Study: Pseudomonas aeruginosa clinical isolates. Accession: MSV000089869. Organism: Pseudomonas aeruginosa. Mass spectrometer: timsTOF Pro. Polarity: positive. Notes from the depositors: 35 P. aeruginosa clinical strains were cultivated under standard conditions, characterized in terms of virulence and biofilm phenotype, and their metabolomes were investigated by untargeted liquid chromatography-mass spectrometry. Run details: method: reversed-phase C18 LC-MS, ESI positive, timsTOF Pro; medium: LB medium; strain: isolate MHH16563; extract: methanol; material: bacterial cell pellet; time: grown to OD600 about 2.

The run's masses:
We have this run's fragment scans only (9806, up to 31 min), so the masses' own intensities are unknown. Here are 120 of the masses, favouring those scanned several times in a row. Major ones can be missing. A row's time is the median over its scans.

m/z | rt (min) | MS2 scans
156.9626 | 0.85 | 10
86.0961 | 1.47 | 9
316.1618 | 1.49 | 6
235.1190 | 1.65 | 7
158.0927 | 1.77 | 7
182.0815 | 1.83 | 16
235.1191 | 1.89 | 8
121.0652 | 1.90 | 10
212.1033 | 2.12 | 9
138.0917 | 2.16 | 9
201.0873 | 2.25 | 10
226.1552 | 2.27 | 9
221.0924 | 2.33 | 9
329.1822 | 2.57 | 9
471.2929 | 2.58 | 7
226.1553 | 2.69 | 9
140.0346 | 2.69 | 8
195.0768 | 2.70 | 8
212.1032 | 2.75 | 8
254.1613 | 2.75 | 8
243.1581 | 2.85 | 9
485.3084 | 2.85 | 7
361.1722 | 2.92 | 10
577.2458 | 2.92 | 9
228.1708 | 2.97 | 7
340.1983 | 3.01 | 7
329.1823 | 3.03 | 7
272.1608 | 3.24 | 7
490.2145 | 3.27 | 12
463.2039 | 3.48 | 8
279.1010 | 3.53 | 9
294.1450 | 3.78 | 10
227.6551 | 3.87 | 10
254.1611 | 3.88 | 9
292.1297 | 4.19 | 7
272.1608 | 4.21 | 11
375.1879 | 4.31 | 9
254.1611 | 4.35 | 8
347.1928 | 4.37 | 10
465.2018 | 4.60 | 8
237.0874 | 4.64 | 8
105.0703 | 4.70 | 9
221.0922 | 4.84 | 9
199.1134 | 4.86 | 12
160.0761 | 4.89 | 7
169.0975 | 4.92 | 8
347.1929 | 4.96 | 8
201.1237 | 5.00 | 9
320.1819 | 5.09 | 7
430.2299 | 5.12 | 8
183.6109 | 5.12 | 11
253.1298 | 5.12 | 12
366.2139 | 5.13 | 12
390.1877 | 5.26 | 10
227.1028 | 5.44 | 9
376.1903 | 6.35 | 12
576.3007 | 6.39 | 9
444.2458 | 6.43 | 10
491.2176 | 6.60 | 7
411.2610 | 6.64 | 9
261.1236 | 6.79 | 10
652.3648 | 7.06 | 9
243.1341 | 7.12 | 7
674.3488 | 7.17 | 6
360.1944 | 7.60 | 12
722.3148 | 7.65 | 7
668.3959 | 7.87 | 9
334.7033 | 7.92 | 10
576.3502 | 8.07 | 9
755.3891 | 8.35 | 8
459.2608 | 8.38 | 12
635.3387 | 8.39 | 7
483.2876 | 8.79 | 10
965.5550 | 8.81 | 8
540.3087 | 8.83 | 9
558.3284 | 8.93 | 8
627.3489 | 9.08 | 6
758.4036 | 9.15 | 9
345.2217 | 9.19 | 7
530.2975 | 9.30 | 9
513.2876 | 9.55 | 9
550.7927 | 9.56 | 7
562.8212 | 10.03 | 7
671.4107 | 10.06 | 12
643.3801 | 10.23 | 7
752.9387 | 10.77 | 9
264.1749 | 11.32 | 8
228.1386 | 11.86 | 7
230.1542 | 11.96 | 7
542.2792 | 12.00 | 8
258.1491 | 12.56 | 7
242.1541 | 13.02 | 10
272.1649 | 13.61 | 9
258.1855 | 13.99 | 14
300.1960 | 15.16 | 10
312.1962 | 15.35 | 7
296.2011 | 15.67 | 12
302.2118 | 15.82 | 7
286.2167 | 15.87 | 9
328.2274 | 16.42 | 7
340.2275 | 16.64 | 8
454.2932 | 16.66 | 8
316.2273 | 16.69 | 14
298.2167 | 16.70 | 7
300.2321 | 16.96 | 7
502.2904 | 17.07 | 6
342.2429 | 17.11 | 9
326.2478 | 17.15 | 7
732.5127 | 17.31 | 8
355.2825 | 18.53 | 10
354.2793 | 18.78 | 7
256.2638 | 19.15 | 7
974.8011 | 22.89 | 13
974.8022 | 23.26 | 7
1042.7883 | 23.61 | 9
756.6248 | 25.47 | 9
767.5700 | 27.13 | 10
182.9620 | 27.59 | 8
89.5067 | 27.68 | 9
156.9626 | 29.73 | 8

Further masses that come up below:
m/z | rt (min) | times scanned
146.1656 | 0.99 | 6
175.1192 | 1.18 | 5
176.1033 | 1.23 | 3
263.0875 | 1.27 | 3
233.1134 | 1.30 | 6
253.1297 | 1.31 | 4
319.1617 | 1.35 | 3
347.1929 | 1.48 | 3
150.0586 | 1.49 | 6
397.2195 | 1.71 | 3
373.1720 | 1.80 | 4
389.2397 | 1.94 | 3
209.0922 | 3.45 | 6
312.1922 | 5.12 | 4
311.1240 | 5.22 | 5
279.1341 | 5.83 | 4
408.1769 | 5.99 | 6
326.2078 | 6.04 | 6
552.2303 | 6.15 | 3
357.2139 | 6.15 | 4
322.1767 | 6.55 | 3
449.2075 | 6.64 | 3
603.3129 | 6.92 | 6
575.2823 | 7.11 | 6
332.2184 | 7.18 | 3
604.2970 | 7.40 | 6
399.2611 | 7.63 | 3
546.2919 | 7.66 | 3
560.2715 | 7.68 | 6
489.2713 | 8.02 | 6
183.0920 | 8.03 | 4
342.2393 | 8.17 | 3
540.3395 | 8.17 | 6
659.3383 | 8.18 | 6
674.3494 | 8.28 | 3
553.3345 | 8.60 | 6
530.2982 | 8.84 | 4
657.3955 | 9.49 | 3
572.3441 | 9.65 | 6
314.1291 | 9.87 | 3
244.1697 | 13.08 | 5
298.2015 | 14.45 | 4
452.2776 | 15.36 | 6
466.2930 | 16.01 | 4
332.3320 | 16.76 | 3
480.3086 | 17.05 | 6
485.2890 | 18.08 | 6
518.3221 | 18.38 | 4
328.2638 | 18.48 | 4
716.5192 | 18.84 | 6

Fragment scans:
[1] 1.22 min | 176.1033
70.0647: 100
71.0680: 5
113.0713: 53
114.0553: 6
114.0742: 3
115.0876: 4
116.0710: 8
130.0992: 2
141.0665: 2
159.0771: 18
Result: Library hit: Citrulline; C6H13N3O3; [M+H]+; NC(=O)NCCCC(N)C(=O)O. Class: Carboxylic acids and derivatives.
Annotated peaks:
159.0771 C6H11N2O3+
141.0665 C6H9N2O2+
116.0710 C5H10NO2+ (piece *CCCC(N)C(=O)O)
115.0876 C5H11N2O+
114.0553 C5H8NO2+
113.0713 C5H9N2O+
70.0647 C4H8N+

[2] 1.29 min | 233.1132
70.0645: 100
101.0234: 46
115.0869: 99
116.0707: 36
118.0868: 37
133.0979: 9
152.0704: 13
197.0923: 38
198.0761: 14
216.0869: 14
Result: Likely N2-Succinyl-ornithine, NCCCC(NC(=O)CCC(=O)O)C(=O)O (C9H16N2O5, [M+H]+). Estimated probability 0.74.
Annotated peaks:
216.0869 C9H14NO5+
198.0761 C9H12NO4+
197.0923 C9H13N2O3+
152.0704 C8H10NO2+
133.0979 C5H13N2O2+ (piece *NC(CCCN)C(=O)O)
118.0868 C5H12NO2+ (piece *C(CCCN)C(=O)O)
116.0707 C5H10NO2+ (piece *C(CCCN)C(=O)O)
115.0869 C5H11N2O+
101.0234 C4H5O3+ (piece *C(=O)CCC(=O)O)
70.0645 C4H8N+
Possible structures for C9H16N2O5 [M+H]+ (probability):
N2-Succinyl-ornithine, NCCCC(NC(=O)CCC(=O)O)C(=O)O 0.74
none of these 0.26

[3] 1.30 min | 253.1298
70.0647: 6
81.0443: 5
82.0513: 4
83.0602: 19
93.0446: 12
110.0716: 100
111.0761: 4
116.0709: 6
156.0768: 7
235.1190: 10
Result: [M+H]+ of C11H16N4O3; a weak lead is Histidylproline, NC(Cc1c[nH]cn1)C(=O)N1CCCC1C(=O)O or something close to it. Estimated probability 0.64. Likely class: Carboxylic acids and derivatives.
Annotated peaks:
235.1190 C11H15N4O2+
156.0768 C6H10N3O2+
116.0709 C5H10NO2+
110.0716 C5H8N3+
93.0446 C5H5N2+
83.0602 C4H7N2+
81.0443 C4H5N2+
70.0647 C4H8N+
Possible structures for C11H16N4O3 [M+H]+ (probability):
Histidylproline, NC(Cc1c[nH]cn1)C(=O)N1CCCC1C(=O)O 0.43
Pro-His, O=C(O)C(Cc1cnc[nH]1)NC(=O)C1CCCN1 0.03
none of these 0.54

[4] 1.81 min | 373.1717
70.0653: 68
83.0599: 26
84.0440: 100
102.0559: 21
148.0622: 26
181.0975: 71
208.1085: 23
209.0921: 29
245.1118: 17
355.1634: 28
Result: [M+H]+ of C15H24N4O7; a weak lead is Gln-Pro-Glu, NC(=O)CCC(N)C(=O)N1CCCC1C(=O)NC(CCC(=O)O)C(=O)O or something close to it. Estimated probability 0.51.
Annotated peaks:
209.0921 C10H13N2O3+
208.1085 C10H14N3O2+
181.0975 C9H13N2O2+
102.0559 C4H8NO2+
84.0440 C4H6NO+
83.0599 C4H7N2+
70.0653 C4H8N+
Possible structures for C15H24N4O7 [M+H]+ (probability):
Gln-Pro-Glu, NC(=O)CCC(N)C(=O)N1CCCC1C(=O)NC(CCC(=O)O)C(=O)O 0.37
none of these 0.63

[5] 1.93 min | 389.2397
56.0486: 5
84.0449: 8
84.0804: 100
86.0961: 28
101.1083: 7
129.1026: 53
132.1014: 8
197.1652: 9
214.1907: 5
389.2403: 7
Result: [M+H]+ of C17H32N4O6; a weak lead is Lys-Ile-Glu, CCC(C)C(NC(=O)C(N)CCCCN)C(=O)NC(CCC(=O)O)C(=O)O or something close to it. Estimated probability 0.51. Likely class: Polypeptides.
Annotated peaks:
389.2403 precursor
197.1652 C11H21N2O+
132.1014 C6H14NO2+
129.1026 C6H13N2O+
101.1083 C5H13N2+
86.0961 C5H12N+
84.0804 C5H10N+
84.0449 C4H6NO+
56.0486 C3H6N+
Possible structures for C17H32N4O6 [M+H]+ (probability):
Lys-Ile-Glu, CCC(C)C(NC(=O)C(N)CCCCN)C(=O)NC(CCC(=O)O)C(=O)O 0.29
Lys-Leu-Glu, CC(C)CC(NC(=O)C(N)CCCCN)C(=O)NC(CCC(=O)O)C(=O)O 0.09
none of these 0.62

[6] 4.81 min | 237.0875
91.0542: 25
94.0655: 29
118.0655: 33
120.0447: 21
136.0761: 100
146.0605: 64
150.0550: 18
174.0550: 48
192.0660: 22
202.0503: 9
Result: Formylkynurenine, C11H12N2O4, [M+H]+, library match (level 2). SMILES NC(CC(=O)c1ccccc1NC=O)C(=O)O. Compound class: Organic oxygen compounds / Organooxygen compounds.
Annotated peaks:
202.0503 C11H8NO3+
192.0660 C10H10NO3+
174.0550 C10H8NO2+
150.0550 C8H8NO2+ (piece *C(=O)c1ccccc1NC=O)
146.0605 C9H8NO+
136.0761 C8H10NO+
120.0447 C7H6NO+ (piece *c1ccccc1NC=O)
118.0655 C8H8N+
94.0655 C6H8N+
91.0542 C7H7+

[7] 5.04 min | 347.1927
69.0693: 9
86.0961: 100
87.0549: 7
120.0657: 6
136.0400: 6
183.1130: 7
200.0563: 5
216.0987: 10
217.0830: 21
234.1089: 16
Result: [M+H]+ of C14H26N4O6; a weak lead is Ile-Asn-Thr, CCC(C)C(N)C(=O)NC(CC(N)=O)C(=O)NC(C(=O)O)C(C)O or something close to it. Estimated probability 0.52. Likely class: Polypeptides.
Annotated peaks:
234.1089 C8H16N3O5+
217.0830 C8H13N2O5+
216.0987 C8H14N3O4+
200.0563 C8H10NO5+
183.1130 C9H15N2O2+
136.0400 C7H6NO2+
120.0657 C4H10NO3+
87.0549 C3H7N2O+
86.0961 C5H12N+
69.0693 C5H9+
Possible structures for C14H26N4O6 [M+H]+ (probability):
Ile-Asn-Thr, CCC(C)C(N)C(=O)NC(CC(N)=O)C(=O)NC(C(=O)O)C(C)O 0.42
Leu-Asn-Thr, CC(C)CC(N)C(=O)NC(CC(N)=O)C(=O)NC(C(=O)O)C(C)O 0.07
none of these 0.51

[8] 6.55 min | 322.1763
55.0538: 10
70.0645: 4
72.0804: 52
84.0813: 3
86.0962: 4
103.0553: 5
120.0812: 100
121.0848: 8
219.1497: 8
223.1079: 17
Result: Likely Val-Phe-Gly, CC(C)C(N)C(=O)NC(Cc1ccccc1)C(=O)NCC(=O)O or a close isomer (C16H23N3O4, [M+H]+). Estimated probability 0.73. Likely class: Polypeptides.
Annotated peaks:
223.1079 C11H15N2O3+
219.1497 C13H19N2O+
120.0812 C8H10N+
103.0553 C8H7+
86.0962 C5H12N+
72.0804 C4H10N+
70.0645 C4H8N+
55.0538 C4H7+

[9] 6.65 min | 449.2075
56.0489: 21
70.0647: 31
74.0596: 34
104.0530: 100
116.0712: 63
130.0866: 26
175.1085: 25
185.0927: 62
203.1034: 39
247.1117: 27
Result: [M+H]+ of C18H32N4O7S; a weak lead is CSCCC(NC(=O)C(NC(=O)C(N)C(C)O)C(C)O)C(=O)N1CCCC1C(=O)O or something close to it. Estimated probability 0.55. Likely class: Carboxylic acids and derivatives.
Annotated peaks:
247.1117 C10H19N2O3S+
203.1034 C8H15N2O4+
185.0927 C8H13N2O3+
175.1085 C7H15N2O3+
130.0866 C6H12NO2+
116.0712 C5H10NO2+
104.0530 C4H10NS+
74.0596 C3H8NO+
70.0647 C4H8N+
56.0489 C3H6N+

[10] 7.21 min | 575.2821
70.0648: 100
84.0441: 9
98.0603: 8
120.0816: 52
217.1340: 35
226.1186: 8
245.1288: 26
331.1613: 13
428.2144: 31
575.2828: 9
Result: Likely NC(=O)CCC(NC(=O)C1CCCN1C(=O)C1CCCN1C(=O)C(N)Cc1ccccc1)C(=O)NC(CO)C(=O)O or a close isomer (C27H38N6O8, [M+H]+). Estimated probability 0.72. Likely class: Polypeptides.
Annotated peaks:
575.2828 precursor
428.2144 C18H30N5O7+
331.1613 C13H23N4O6+
245.1288 C14H17N2O2+
226.1186 C10H16N3O3+
217.1340 C13H17N2O+
120.0816 C8H10N+
98.0603 C5H8NO+
84.0441 C4H6NO+
70.0648 C4H8N+

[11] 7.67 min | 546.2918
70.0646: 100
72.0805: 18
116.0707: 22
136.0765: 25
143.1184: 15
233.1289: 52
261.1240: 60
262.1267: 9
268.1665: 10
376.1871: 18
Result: [M+H]+ of C27H39N5O7; a weak lead is CC(N)C(=O)NC(C(=O)N1CCCC1C(=O)NC(Cc1ccc(O)cc1)C(=O)N1CCCC1C(=O)O)C(C)C or something close to it. Estimated probability 0.56. Likely class: Polypeptides.
Annotated peaks:
376.1871 C19H26N3O5+
268.1665 C13H22N3O3+
261.1240 C14H17N2O3+
233.1289 C13H17N2O2+
143.1184 C7H15N2O+
136.0765 C8H10NO+
116.0707 C5H10NO2+
72.0805 C4H10N+
70.0646 C4H8N+

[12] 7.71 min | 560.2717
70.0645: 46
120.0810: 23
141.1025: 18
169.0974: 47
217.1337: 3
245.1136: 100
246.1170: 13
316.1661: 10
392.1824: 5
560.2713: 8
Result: Likely CC(N)C(=O)N1CCCC1C(=O)NC(Cc1ccccc1)C(=O)N1CCCC1C(=O)NC(CCC(=O)O)C(=O)O or a close isomer (C27H37N5O8, [M+H]+). Estimated probability 0.77. Likely class: Polypeptides.
Annotated peaks:
560.2713 precursor
392.1824 C19H26N3O6+
316.1661 C17H22N3O3+
245.1136 C10H17N2O5+
169.0974 C8H13N2O2+
141.1025 C7H13N2O+
120.0810 C8H10N+
70.0645 C4H8N+

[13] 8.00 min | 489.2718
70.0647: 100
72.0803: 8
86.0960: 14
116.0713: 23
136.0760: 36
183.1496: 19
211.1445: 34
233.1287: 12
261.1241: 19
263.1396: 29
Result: [M+H]+ of C25H36N4O6; a weak lead is CC(C)CC(N)C(=O)N1CCCC1C(=O)NC(Cc1ccc(O)cc1)C(=O)N1CCCC1C(=O)O or something close to it. Estimated probability 0.65. Likely class: Polypeptides.
Annotated peaks:
263.1396 C14H19N2O3+
261.1241 C14H17N2O3+
233.1287 C13H17N2O2+
211.1445 C11H19N2O2+
183.1496 C10H19N2O+
136.0760 C8H10NO+
116.0713 C5H10NO2+
86.0960 C5H12N+
72.0803 C4H10N+
70.0647 C4H8N+

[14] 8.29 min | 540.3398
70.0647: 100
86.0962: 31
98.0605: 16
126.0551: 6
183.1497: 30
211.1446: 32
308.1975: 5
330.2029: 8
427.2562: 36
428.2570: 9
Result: [M+H]+ of C26H45N5O7; a weak lead is CCC(C)C(N)C(=O)N1CCCC1C(=O)N1CCCC1C(=O)NC(CC(C)C)C(=O)NC(C(=O)O)C(C)O or something close to it. Estimated probability 0.52. Likely class: Polypeptides.
Annotated peaks:
427.2562 C20H35N4O6+
330.2029 C15H28N3O5+
308.1975 C16H26N3O3+
211.1446 C11H19N2O2+
183.1497 C10H19N2O+
126.0551 C6H8NO2+
98.0605 C5H8NO+
86.0962 C5H12N+
70.0647 C4H8N+
Possible structures for C26H45N5O7 [M+H]+ (probability):
CCC(C)C(N)C(=O)N1CCCC1C(=O)N1CCCC1C(=O)NC(CC(C)C)C(=O)NC(C(=O)O)C(C)O 0.28
CCC(C)C(N)C(=O)N1CCCC1C(=O)N1CCCC1C(=O)NC(C(=O)NC(C(=O)O)C(C)O)C(C)CC (in silico) 0.03
CC(C)CC(N)C(=O)N1CCCC1C(=O)N1CCCC1C(=O)NC(CC(C)C)C(=O)NC(C(=O)O)C(C)O (in silico) 0.03
none of these 0.66

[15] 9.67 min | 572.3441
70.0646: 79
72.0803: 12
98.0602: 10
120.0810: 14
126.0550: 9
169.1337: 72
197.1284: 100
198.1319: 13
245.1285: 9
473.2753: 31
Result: [M+H]+ of C30H45N5O6; a weak lead is CC(C)CC(NC(=O)C(Cc1ccccc1)NC(=O)C1CCCN1C(=O)C1CCCN1C(=O)C(N)C(C)C)C(=O)O or something close to it. Estimated probability 0.61. Likely class: Polypeptides.
Annotated peaks:
473.2753 C25H37N4O5+
245.1285 C14H17N2O2+
197.1284 C10H17N2O2+
169.1337 C9H17N2O+
126.0550 C6H8NO2+
120.0810 C8H10N+
98.0602 C5H8NO+
72.0803 C4H10N+
70.0646 C4H8N+

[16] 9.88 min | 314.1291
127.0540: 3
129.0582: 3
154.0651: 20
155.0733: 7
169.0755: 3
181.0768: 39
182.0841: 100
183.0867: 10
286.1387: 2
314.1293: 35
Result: [M+H]+ of C20H15N3O; best candidate, uncertain: 3-(9H-pyrido[3,4-b]indol-1-ylmethyl)-1,3-dihydroindol-2-one, O=C1Nc2ccccc2C1Cc1nccc2c1[nH]c1ccccc12. Estimated probability 0.66.
Annotated peaks:
314.1293 precursor
182.0841 C12H10N2+•
181.0768 C12H9N2+
154.0651 C11H8N+
Possible structures for C20H15N3O [M+H]+ (probability):
3-(9H-pyrido[3,4-b]indol-1-ylmethyl)-1,3-dihydroindol-2-one, O=C1Nc2ccccc2C1Cc1nccc2c1[nH]c1ccccc12 0.66
none of these 0.34

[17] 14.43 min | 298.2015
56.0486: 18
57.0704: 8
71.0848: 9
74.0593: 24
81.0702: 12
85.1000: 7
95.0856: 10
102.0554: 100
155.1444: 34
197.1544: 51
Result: C16H27NO4, seen as [M+H]+. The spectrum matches 3-oxo-C12 homoserine lactone, CCCCCCCCCC(=O)CC(=O)NC1CCOC1=O (MSI level 2). Compound class: Organic acids and derivatives / Carboxylic acids and derivatives.
Annotated peaks:
197.1544 C12H21O2+ (piece *C(=O)CC(=O)CCCCCCCCC)
102.0554 C4H8NO2+ (piece *NC1CCOC1=O)
95.0856 C7H11+
81.0702 C6H9+
74.0593 C3H8NO+
71.0848 C5H11+ (piece *CCCCC)
57.0704 C4H9+ (piece *CCCC)

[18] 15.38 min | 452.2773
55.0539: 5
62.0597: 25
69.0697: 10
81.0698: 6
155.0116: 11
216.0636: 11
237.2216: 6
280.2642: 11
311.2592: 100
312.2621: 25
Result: Level 3: LPE 16:1 | C21H42NO7P | [M+H]+.
Annotated peaks:
311.2592 C19H35O3+
280.2642 C18H34NO+
237.2216 C16H29O+
216.0636 C5H15NO6P+
155.0116 C3H8O5P+
81.0698 C6H9+
69.0697 C5H9+
62.0597 C2H8NO+
55.0539 C4H7+

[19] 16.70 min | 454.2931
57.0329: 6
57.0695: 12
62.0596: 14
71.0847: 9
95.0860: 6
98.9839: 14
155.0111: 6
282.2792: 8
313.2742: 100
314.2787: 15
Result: Fragments are those of a lysophosphatidylethanolamine. Mass fits LPE 16:0, C21H44NO7P, as [M+H]+.
Annotated peaks:
313.2742 C19H37O3+
282.2792 C18H36NO+
155.0111 C3H8O5P+
98.9839 H4O4P+
95.0860 C7H11+
71.0847 C5H11+
62.0596 C2H8NO+
57.0695 C4H9+
57.0329 C3H5O+

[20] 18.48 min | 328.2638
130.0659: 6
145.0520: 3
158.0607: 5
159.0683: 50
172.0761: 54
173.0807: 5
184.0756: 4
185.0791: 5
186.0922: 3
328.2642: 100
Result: [M+H]+ of C22H33NO; a weak lead is 2-Tridecyl-1H-quinolin-4-one, CCCCCCCCCCCCCc1cc(=O)c2ccccc2[nH]1 or something close to it. Estimated probability 0.67. Likely class: Quinolines and derivatives.
Annotated peaks:
328.2642 precursor
186.0922 C12H12NO+
172.0761 C11H10NO+
159.0683 C10H9NO+•
158.0607 C10H8NO+
130.0659 C9H8N+

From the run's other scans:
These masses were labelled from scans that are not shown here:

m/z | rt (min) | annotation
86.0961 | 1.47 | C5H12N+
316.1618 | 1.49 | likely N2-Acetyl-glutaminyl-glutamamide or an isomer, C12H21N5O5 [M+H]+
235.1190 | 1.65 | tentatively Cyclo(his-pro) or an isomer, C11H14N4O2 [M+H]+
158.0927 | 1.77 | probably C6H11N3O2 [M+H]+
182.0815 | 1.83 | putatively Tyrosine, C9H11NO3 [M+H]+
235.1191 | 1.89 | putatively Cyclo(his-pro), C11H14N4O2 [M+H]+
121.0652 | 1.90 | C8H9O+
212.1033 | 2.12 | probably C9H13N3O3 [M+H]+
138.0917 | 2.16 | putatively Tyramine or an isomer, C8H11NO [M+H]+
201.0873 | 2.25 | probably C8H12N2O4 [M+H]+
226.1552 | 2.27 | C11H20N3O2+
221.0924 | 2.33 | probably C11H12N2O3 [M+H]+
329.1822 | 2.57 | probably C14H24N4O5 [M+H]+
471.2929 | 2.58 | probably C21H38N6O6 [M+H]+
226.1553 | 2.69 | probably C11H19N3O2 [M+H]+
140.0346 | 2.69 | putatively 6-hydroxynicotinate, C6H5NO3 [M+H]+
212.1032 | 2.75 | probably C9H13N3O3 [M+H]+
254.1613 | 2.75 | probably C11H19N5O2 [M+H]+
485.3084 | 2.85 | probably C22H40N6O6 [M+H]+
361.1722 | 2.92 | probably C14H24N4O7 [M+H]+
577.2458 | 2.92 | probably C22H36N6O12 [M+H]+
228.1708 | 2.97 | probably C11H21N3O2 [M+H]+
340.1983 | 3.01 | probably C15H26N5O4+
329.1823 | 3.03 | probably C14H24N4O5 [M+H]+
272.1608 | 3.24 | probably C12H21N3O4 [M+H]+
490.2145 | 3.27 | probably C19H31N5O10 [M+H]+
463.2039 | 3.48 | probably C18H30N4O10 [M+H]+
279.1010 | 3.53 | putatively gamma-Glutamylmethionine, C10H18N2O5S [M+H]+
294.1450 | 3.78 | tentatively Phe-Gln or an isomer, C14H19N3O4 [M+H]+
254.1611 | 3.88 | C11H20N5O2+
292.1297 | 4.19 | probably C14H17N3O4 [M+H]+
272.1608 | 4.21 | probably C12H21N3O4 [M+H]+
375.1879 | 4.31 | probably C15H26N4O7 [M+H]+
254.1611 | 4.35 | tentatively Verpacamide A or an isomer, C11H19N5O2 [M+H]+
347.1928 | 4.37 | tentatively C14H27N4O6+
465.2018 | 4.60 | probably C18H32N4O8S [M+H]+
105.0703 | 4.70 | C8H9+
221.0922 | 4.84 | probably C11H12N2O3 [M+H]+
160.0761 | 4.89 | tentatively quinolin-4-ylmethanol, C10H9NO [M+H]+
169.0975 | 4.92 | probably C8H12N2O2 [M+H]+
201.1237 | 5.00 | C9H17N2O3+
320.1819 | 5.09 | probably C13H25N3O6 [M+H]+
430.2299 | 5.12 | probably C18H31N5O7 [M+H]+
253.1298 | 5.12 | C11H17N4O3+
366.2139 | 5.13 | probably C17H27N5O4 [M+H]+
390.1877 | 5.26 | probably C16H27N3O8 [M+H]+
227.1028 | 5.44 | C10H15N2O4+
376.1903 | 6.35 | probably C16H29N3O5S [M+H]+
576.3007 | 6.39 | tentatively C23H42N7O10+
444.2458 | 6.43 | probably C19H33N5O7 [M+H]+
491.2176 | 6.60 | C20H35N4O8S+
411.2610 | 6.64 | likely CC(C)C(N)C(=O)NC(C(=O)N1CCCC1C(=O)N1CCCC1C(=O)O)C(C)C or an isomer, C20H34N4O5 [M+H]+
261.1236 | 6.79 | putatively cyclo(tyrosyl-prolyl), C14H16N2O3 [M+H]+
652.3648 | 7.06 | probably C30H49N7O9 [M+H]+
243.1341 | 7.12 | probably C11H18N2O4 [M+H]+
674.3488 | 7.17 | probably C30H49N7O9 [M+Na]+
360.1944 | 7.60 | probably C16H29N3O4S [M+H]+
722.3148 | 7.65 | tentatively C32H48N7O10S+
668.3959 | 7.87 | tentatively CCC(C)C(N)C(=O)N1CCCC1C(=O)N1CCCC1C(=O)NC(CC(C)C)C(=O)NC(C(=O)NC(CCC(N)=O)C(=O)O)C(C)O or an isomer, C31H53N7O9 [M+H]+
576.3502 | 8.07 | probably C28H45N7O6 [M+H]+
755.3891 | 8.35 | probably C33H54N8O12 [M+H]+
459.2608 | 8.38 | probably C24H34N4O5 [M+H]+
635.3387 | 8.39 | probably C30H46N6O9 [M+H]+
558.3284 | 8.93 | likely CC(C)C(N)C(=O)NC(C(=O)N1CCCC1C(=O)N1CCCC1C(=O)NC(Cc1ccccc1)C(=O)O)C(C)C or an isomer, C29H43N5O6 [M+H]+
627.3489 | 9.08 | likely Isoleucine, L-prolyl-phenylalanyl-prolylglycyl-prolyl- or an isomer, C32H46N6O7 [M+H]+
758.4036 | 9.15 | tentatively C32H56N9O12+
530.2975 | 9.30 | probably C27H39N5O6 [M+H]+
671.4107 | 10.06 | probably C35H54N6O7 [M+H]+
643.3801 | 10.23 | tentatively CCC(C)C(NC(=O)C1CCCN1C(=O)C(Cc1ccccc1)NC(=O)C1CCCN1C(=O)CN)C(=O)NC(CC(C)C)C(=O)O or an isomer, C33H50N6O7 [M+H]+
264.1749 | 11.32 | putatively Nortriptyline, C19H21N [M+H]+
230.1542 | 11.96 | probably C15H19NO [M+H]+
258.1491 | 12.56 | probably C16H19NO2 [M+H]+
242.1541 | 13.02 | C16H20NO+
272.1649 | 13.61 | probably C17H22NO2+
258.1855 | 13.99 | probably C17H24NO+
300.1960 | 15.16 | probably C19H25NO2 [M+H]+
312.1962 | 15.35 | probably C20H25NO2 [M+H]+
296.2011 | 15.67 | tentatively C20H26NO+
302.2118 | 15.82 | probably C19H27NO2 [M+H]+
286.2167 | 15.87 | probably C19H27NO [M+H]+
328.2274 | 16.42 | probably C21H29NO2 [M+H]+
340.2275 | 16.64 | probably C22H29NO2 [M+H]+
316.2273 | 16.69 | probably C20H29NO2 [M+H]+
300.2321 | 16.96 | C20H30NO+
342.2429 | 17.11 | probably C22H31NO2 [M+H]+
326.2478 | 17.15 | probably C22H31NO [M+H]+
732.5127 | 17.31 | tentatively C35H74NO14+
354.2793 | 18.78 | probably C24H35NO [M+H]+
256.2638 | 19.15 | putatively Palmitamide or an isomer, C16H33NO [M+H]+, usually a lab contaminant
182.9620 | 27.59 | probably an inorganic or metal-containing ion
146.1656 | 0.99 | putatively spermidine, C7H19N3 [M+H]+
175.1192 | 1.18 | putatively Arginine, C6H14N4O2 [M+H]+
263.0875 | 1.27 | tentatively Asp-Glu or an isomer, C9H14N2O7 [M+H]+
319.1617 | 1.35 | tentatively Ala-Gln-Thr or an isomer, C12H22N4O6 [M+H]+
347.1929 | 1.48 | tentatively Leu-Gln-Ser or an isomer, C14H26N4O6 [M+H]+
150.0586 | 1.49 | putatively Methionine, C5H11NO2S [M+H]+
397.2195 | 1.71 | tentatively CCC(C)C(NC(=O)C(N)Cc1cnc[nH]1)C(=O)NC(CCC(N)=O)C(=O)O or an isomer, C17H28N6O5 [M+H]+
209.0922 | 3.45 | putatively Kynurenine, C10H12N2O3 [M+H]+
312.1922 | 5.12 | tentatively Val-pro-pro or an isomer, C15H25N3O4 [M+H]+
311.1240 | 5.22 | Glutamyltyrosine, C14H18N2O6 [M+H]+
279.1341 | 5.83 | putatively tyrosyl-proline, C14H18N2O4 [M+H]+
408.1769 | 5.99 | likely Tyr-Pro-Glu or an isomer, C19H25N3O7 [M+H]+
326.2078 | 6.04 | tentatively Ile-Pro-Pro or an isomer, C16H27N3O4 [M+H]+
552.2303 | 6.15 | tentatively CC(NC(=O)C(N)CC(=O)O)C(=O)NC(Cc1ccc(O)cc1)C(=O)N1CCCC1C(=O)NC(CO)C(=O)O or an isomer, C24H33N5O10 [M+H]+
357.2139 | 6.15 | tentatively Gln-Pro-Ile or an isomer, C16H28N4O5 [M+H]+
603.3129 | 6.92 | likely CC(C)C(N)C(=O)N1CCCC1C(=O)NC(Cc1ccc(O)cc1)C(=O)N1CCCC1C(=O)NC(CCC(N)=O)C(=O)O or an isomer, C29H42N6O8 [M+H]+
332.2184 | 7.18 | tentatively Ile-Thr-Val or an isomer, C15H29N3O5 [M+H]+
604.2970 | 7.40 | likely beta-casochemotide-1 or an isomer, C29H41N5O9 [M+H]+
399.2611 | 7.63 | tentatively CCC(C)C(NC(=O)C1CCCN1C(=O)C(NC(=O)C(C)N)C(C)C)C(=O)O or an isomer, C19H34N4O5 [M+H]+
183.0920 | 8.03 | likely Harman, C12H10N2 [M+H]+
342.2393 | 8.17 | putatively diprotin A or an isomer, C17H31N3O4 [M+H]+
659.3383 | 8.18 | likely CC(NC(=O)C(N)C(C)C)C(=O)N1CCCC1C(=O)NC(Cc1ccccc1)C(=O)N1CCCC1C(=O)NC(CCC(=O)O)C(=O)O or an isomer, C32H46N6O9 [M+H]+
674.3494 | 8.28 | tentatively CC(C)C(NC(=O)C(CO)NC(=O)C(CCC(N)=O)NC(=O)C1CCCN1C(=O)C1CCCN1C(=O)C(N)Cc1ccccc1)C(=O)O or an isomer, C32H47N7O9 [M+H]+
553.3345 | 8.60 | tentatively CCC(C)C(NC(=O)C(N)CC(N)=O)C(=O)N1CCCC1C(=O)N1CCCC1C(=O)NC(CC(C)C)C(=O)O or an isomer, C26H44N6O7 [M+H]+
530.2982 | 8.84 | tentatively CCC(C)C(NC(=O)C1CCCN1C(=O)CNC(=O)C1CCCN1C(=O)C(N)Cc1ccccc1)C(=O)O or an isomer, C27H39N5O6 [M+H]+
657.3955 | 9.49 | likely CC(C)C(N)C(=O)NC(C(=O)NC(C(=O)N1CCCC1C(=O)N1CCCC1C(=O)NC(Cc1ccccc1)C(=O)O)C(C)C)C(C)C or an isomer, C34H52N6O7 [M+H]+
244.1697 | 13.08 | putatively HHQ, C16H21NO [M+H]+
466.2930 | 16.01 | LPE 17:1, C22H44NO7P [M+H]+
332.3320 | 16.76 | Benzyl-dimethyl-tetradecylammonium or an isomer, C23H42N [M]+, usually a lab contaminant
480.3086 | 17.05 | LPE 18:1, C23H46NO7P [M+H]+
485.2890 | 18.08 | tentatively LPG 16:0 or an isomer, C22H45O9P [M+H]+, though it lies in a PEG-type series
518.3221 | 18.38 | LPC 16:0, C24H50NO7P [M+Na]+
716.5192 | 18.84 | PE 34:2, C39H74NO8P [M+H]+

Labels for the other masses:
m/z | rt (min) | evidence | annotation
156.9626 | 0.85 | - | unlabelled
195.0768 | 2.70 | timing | probably [M+H-NH3]+ of the molecule that gives 212.1032 (C9H13N3O3)
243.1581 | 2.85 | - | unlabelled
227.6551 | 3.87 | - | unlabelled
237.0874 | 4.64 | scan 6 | putatively Formylkynurenine, C11H12N2O4 [M+H]+
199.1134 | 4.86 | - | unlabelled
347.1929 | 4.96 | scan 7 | tentatively Ile-Asn-Thr or an isomer, C14H26N4O6 [M+H]+
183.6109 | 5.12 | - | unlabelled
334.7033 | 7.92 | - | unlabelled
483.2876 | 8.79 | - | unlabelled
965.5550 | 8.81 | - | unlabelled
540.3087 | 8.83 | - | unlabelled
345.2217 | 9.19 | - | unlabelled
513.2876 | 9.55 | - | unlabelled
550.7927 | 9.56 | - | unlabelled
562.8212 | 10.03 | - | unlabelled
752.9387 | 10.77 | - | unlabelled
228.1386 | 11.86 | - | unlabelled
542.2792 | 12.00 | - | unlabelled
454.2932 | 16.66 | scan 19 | LPE 16:0, C21H44NO7P [M+H]+
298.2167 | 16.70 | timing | probably [M+H-H2O]+ of the molecule that gives 316.2273 (C20H29NO2)
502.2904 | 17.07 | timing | probably [M+Na]+ of the molecule that gives 480.3086 (LPE 18:1)
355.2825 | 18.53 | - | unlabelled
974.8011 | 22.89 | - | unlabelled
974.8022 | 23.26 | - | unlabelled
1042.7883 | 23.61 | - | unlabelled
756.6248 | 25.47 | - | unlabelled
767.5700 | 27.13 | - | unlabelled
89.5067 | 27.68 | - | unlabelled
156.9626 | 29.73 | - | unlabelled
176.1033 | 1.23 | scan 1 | putatively Citrulline, C6H13N3O3 [M+H]+
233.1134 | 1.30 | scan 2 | likely N2-Succinyl-ornithine, C9H16N2O5 [M+H]+
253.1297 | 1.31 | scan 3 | tentatively Histidylproline or an isomer, C11H16N4O3 [M+H]+
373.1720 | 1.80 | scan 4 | tentatively Gln-Pro-Glu or an isomer, C15H24N4O7 [M+H]+
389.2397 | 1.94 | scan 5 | tentatively Lys-Ile-Glu or an isomer, C17H32N4O6 [M+H]+
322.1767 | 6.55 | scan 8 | likely Val-Phe-Gly or an isomer, C16H23N3O4 [M+H]+
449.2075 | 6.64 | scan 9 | tentatively CSCCC(NC(=O)C(NC(=O)C(N)C(C)O)C(C)O)C(=O)N1CCCC1C(=O)O or an isomer, C18H32N4O7S [M+H]+
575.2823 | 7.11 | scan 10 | likely NC(=O)CCC(NC(=O)C1CCCN1C(=O)C1CCCN1C(=O)C(N)Cc1ccccc1)C(=O)NC(CO)C(=O)O or an isomer, C27H38N6O8 [M+H]+
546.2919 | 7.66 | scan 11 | tentatively CC(N)C(=O)NC(C(=O)N1CCCC1C(=O)NC(Cc1ccc(O)cc1)C(=O)N1CCCC1C(=O)O)C(C)C or an isomer, C27H39N5O7 [M+H]+
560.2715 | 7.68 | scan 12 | likely CC(N)C(=O)N1CCCC1C(=O)NC(Cc1ccccc1)C(=O)N1CCCC1C(=O)NC(CCC(=O)O)C(=O)O or an isomer, C27H37N5O8 [M+H]+
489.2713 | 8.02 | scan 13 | tentatively CC(C)CC(N)C(=O)N1CCCC1C(=O)NC(Cc1ccc(O)cc1)C(=O)N1CCCC1C(=O)O or an isomer, C25H36N4O6 [M+H]+
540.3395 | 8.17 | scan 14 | tentatively CCC(C)C(N)C(=O)N1CCCC1C(=O)N1CCCC1C(=O)NC(CC(C)C)C(=O)NC(C(=O)O)C(C)O or an isomer, C26H45N5O7 [M+H]+
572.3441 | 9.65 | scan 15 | tentatively CC(C)CC(NC(=O)C(Cc1ccccc1)NC(=O)C1CCCN1C(=O)C1CCCN1C(=O)C(N)C(C)C)C(=O)O or an isomer, C30H45N5O6 [M+H]+
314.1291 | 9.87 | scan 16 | tentatively 3-(9H-pyrido[3,4-b]indol-1-ylmethyl)-1,3-dihydroindol-2-one, C20H15N3O [M+H]+
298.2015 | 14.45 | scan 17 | putatively 3-oxo-C12 homoserine lactone, C16H27NO4 [M+H]+
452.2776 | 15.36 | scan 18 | LPE 16:1, C21H42NO7P [M+H]+
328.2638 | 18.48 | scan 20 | tentatively 2-Tridecyl-1H-quinolin-4-one or an isomer, C22H33NO [M+H]+

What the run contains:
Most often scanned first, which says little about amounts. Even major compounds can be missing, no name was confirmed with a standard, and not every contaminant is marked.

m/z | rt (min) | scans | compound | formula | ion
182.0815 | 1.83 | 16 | putatively Tyrosine | C9H11NO3 | [M+H]+
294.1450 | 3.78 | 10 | tentatively Phe-Gln or an isomer | C14H19N3O4 | [M+H]+
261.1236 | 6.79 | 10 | putatively cyclo(tyrosyl-prolyl) | C14H16N2O3 | [M+H]+
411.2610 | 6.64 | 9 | likely CC(C)C(N)C(=O)NC(C(=O)N1CCCC1C(=O)N1CCCC1C(=O)O)C(C)C or an isomer | C20H34N4O5 | [M+H]+
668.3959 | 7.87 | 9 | tentatively CCC(C)C(N)C(=O)N1CCCC1C(=O)N1CCCC1C(=O)NC(CC(C)C)C(=O)NC(C(=O)NC(CCC(N)=O)C(=O)O)C(C)O or an isomer | C31H53N7O9 | [M+H]+
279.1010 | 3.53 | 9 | putatively gamma-Glutamylmethionine | C10H18N2O5S | [M+H]+
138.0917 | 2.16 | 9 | putatively Tyramine or an isomer | C8H11NO | [M+H]+
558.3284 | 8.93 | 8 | likely CC(C)C(N)C(=O)NC(C(=O)N1CCCC1C(=O)N1CCCC1C(=O)NC(Cc1ccccc1)C(=O)O)C(C)C or an isomer | C29H43N5O6 | [M+H]+
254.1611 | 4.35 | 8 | tentatively Verpacamide A or an isomer | C11H19N5O2 | [M+H]+
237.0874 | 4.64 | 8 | putatively Formylkynurenine | C11H12N2O4 | [M+H]+
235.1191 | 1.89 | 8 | putatively Cyclo(his-pro) | C11H14N4O2 | [M+H]+
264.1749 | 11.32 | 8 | putatively Nortriptyline | C19H21N | [M+H]+
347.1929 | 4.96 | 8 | tentatively Ile-Asn-Thr or an isomer | C14H26N4O6 | [M+H]+
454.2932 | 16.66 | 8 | LPE 16:0 | C21H44NO7P | [M+H]+
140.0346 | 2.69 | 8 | putatively 6-hydroxynicotinate | C6H5NO3 | [M+H]+
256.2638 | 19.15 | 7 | putatively Palmitamide or an isomer, usually a lab contaminant | C16H33NO | [M+H]+
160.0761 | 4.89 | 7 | tentatively quinolin-4-ylmethanol | C10H9NO | [M+H]+
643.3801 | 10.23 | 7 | tentatively CCC(C)C(NC(=O)C1CCCN1C(=O)C(Cc1ccccc1)NC(=O)C1CCCN1C(=O)CN)C(=O)NC(CC(C)C)C(=O)O or an isomer | C33H50N6O7 | [M+H]+
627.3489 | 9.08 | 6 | likely Isoleucine, L-prolyl-phenylalanyl-prolylglycyl-prolyl- or an isomer | C32H46N6O7 | [M+H]+
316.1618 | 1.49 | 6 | likely N2-Acetyl-glutaminyl-glutamamide or an isomer | C12H21N5O5 | [M+H]+
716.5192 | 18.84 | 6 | PE 34:2 | C39H74NO8P | [M+H]+
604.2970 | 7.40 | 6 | likely beta-casochemotide-1 or an isomer | C29H41N5O9 | [M+H]+
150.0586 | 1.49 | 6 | putatively Methionine | C5H11NO2S | [M+H]+
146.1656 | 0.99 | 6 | putatively spermidine | C7H19N3 | [M+H]+
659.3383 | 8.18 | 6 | likely CC(NC(=O)C(N)C(C)C)C(=O)N1CCCC1C(=O)NC(Cc1ccccc1)C(=O)N1CCCC1C(=O)NC(CCC(=O)O)C(=O)O or an isomer | C32H46N6O9 | [M+H]+
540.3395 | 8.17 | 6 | tentatively CCC(C)C(N)C(=O)N1CCCC1C(=O)N1CCCC1C(=O)NC(CC(C)C)C(=O)NC(C(=O)O)C(C)O or an isomer | C26H45N5O7 | [M+H]+
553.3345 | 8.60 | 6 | tentatively CCC(C)C(NC(=O)C(N)CC(N)=O)C(=O)N1CCCC1C(=O)N1CCCC1C(=O)NC(CC(C)C)C(=O)O or an isomer | C26H44N6O7 | [M+H]+
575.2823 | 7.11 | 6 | likely NC(=O)CCC(NC(=O)C1CCCN1C(=O)C1CCCN1C(=O)C(N)Cc1ccccc1)C(=O)NC(CO)C(=O)O or an isomer | C27H38N6O8 | [M+H]+
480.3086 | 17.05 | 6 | LPE 18:1 | C23H46NO7P | [M+H]+
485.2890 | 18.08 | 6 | tentatively LPG 16:0 or an isomer | C22H45O9P | [M+H]+
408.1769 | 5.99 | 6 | likely Tyr-Pro-Glu or an isomer | C19H25N3O7 | [M+H]+
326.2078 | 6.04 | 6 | tentatively Ile-Pro-Pro or an isomer | C16H27N3O4 | [M+H]+
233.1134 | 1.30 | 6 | likely N2-Succinyl-ornithine | C9H16N2O5 | [M+H]+
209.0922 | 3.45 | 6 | putatively Kynurenine | C10H12N2O3 | [M+H]+
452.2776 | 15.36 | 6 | LPE 16:1 | C21H42NO7P | [M+H]+
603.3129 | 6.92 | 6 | likely CC(C)C(N)C(=O)N1CCCC1C(=O)NC(Cc1ccc(O)cc1)C(=O)N1CCCC1C(=O)NC(CCC(N)=O)C(=O)O or an isomer | C29H42N6O8 | [M+H]+
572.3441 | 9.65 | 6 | tentatively CC(C)CC(NC(=O)C(Cc1ccccc1)NC(=O)C1CCCN1C(=O)C1CCCN1C(=O)C(N)C(C)C)C(=O)O or an isomer | C30H45N5O6 | [M+H]+
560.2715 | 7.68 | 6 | likely CC(N)C(=O)N1CCCC1C(=O)NC(Cc1ccccc1)C(=O)N1CCCC1C(=O)NC(CCC(=O)O)C(=O)O or an isomer | C27H37N5O8 | [M+H]+
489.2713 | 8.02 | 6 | tentatively CC(C)CC(N)C(=O)N1CCCC1C(=O)NC(Cc1ccc(O)cc1)C(=O)N1CCCC1C(=O)O or an isomer | C25H36N4O6 | [M+H]+
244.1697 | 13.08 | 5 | putatively HHQ | C16H21NO | [M+H]+
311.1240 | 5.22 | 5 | Glutamyltyrosine | C14H18N2O6 | [M+H]+
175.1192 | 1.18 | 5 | putatively Arginine | C6H14N4O2 | [M+H]+
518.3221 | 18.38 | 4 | LPC 16:0 | C24H50NO7P | [M+Na]+
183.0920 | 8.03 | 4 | likely Harman | C12H10N2 | [M+H]+
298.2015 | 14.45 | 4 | putatively 3-oxo-C12 homoserine lactone | C16H27NO4 | [M+H]+
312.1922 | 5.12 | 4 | tentatively Val-pro-pro or an isomer | C15H25N3O4 | [M+H]+
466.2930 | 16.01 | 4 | LPE 17:1 | C22H44NO7P | [M+H]+
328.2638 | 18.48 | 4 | tentatively 2-Tridecyl-1H-quinolin-4-one or an isomer | C22H33NO | [M+H]+
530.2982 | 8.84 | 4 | tentatively CCC(C)C(NC(=O)C1CCCN1C(=O)CNC(=O)C1CCCN1C(=O)C(N)Cc1ccccc1)C(=O)O or an isomer | C27H39N5O6 | [M+H]+
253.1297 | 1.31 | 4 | tentatively Histidylproline or an isomer | C11H16N4O3 | [M+H]+
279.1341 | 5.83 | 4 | putatively tyrosyl-proline | C14H18N2O4 | [M+H]+
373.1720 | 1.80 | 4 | tentatively Gln-Pro-Glu or an isomer | C15H24N4O7 | [M+H]+
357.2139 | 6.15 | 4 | tentatively Gln-Pro-Ile or an isomer | C16H28N4O5 | [M+H]+
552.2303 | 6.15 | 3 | tentatively CC(NC(=O)C(N)CC(=O)O)C(=O)NC(Cc1ccc(O)cc1)C(=O)N1CCCC1C(=O)NC(CO)C(=O)O or an isomer | C24H33N5O10 | [M+H]+
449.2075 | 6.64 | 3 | tentatively CSCCC(NC(=O)C(NC(=O)C(N)C(C)O)C(C)O)C(=O)N1CCCC1C(=O)O or an isomer | C18H32N4O7S | [M+H]+
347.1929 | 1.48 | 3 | tentatively Leu-Gln-Ser or an isomer | C14H26N4O6 | [M+H]+
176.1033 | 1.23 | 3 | putatively Citrulline | C6H13N3O3 | [M+H]+
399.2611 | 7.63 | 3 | tentatively CCC(C)C(NC(=O)C1CCCN1C(=O)C(NC(=O)C(C)N)C(C)C)C(=O)O or an isomer | C19H34N4O5 | [M+H]+
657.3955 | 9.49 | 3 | likely CC(C)C(N)C(=O)NC(C(=O)NC(C(=O)N1CCCC1C(=O)N1CCCC1C(=O)NC(Cc1ccccc1)C(=O)O)C(C)C)C(C)C or an isomer | C34H52N6O7 | [M+H]+
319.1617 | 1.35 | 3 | tentatively Ala-Gln-Thr or an isomer | C12H22N4O6 | [M+H]+
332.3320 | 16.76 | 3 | Benzyl-dimethyl-tetradecylammonium or an isomer, usually a lab contaminant | C23H42N | [M]+
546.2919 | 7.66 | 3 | tentatively CC(N)C(=O)NC(C(=O)N1CCCC1C(=O)NC(Cc1ccc(O)cc1)C(=O)N1CCCC1C(=O)O)C(C)C or an isomer | C27H39N5O7 | [M+H]+
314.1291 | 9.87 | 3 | tentatively 3-(9H-pyrido[3,4-b]indol-1-ylmethyl)-1,3-dihydroindol-2-one | C20H15N3O | [M+H]+
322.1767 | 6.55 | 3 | likely Val-Phe-Gly or an isomer | C16H23N3O4 | [M+H]+
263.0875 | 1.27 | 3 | tentatively Asp-Glu or an isomer | C9H14N2O7 | [M+H]+
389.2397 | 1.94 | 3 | tentatively Lys-Ile-Glu or an isomer | C17H32N4O6 | [M+H]+
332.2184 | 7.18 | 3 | tentatively Ile-Thr-Val or an isomer | C15H29N3O5 | [M+H]+
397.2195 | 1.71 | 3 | tentatively CCC(C)C(NC(=O)C(N)Cc1cnc[nH]1)C(=O)NC(CCC(N)=O)C(=O)O or an isomer | C17H28N6O5 | [M+H]+
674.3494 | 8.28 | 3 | tentatively CC(C)C(NC(=O)C(CO)NC(=O)C(CCC(N)=O)NC(=O)C1CCCN1C(=O)C1CCCN1C(=O)C(N)Cc1ccccc1)C(=O)O or an isomer | C32H47N7O9 | [M+H]+
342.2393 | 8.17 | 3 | putatively diprotin A or an isomer | C17H31N3O4 | [M+H]+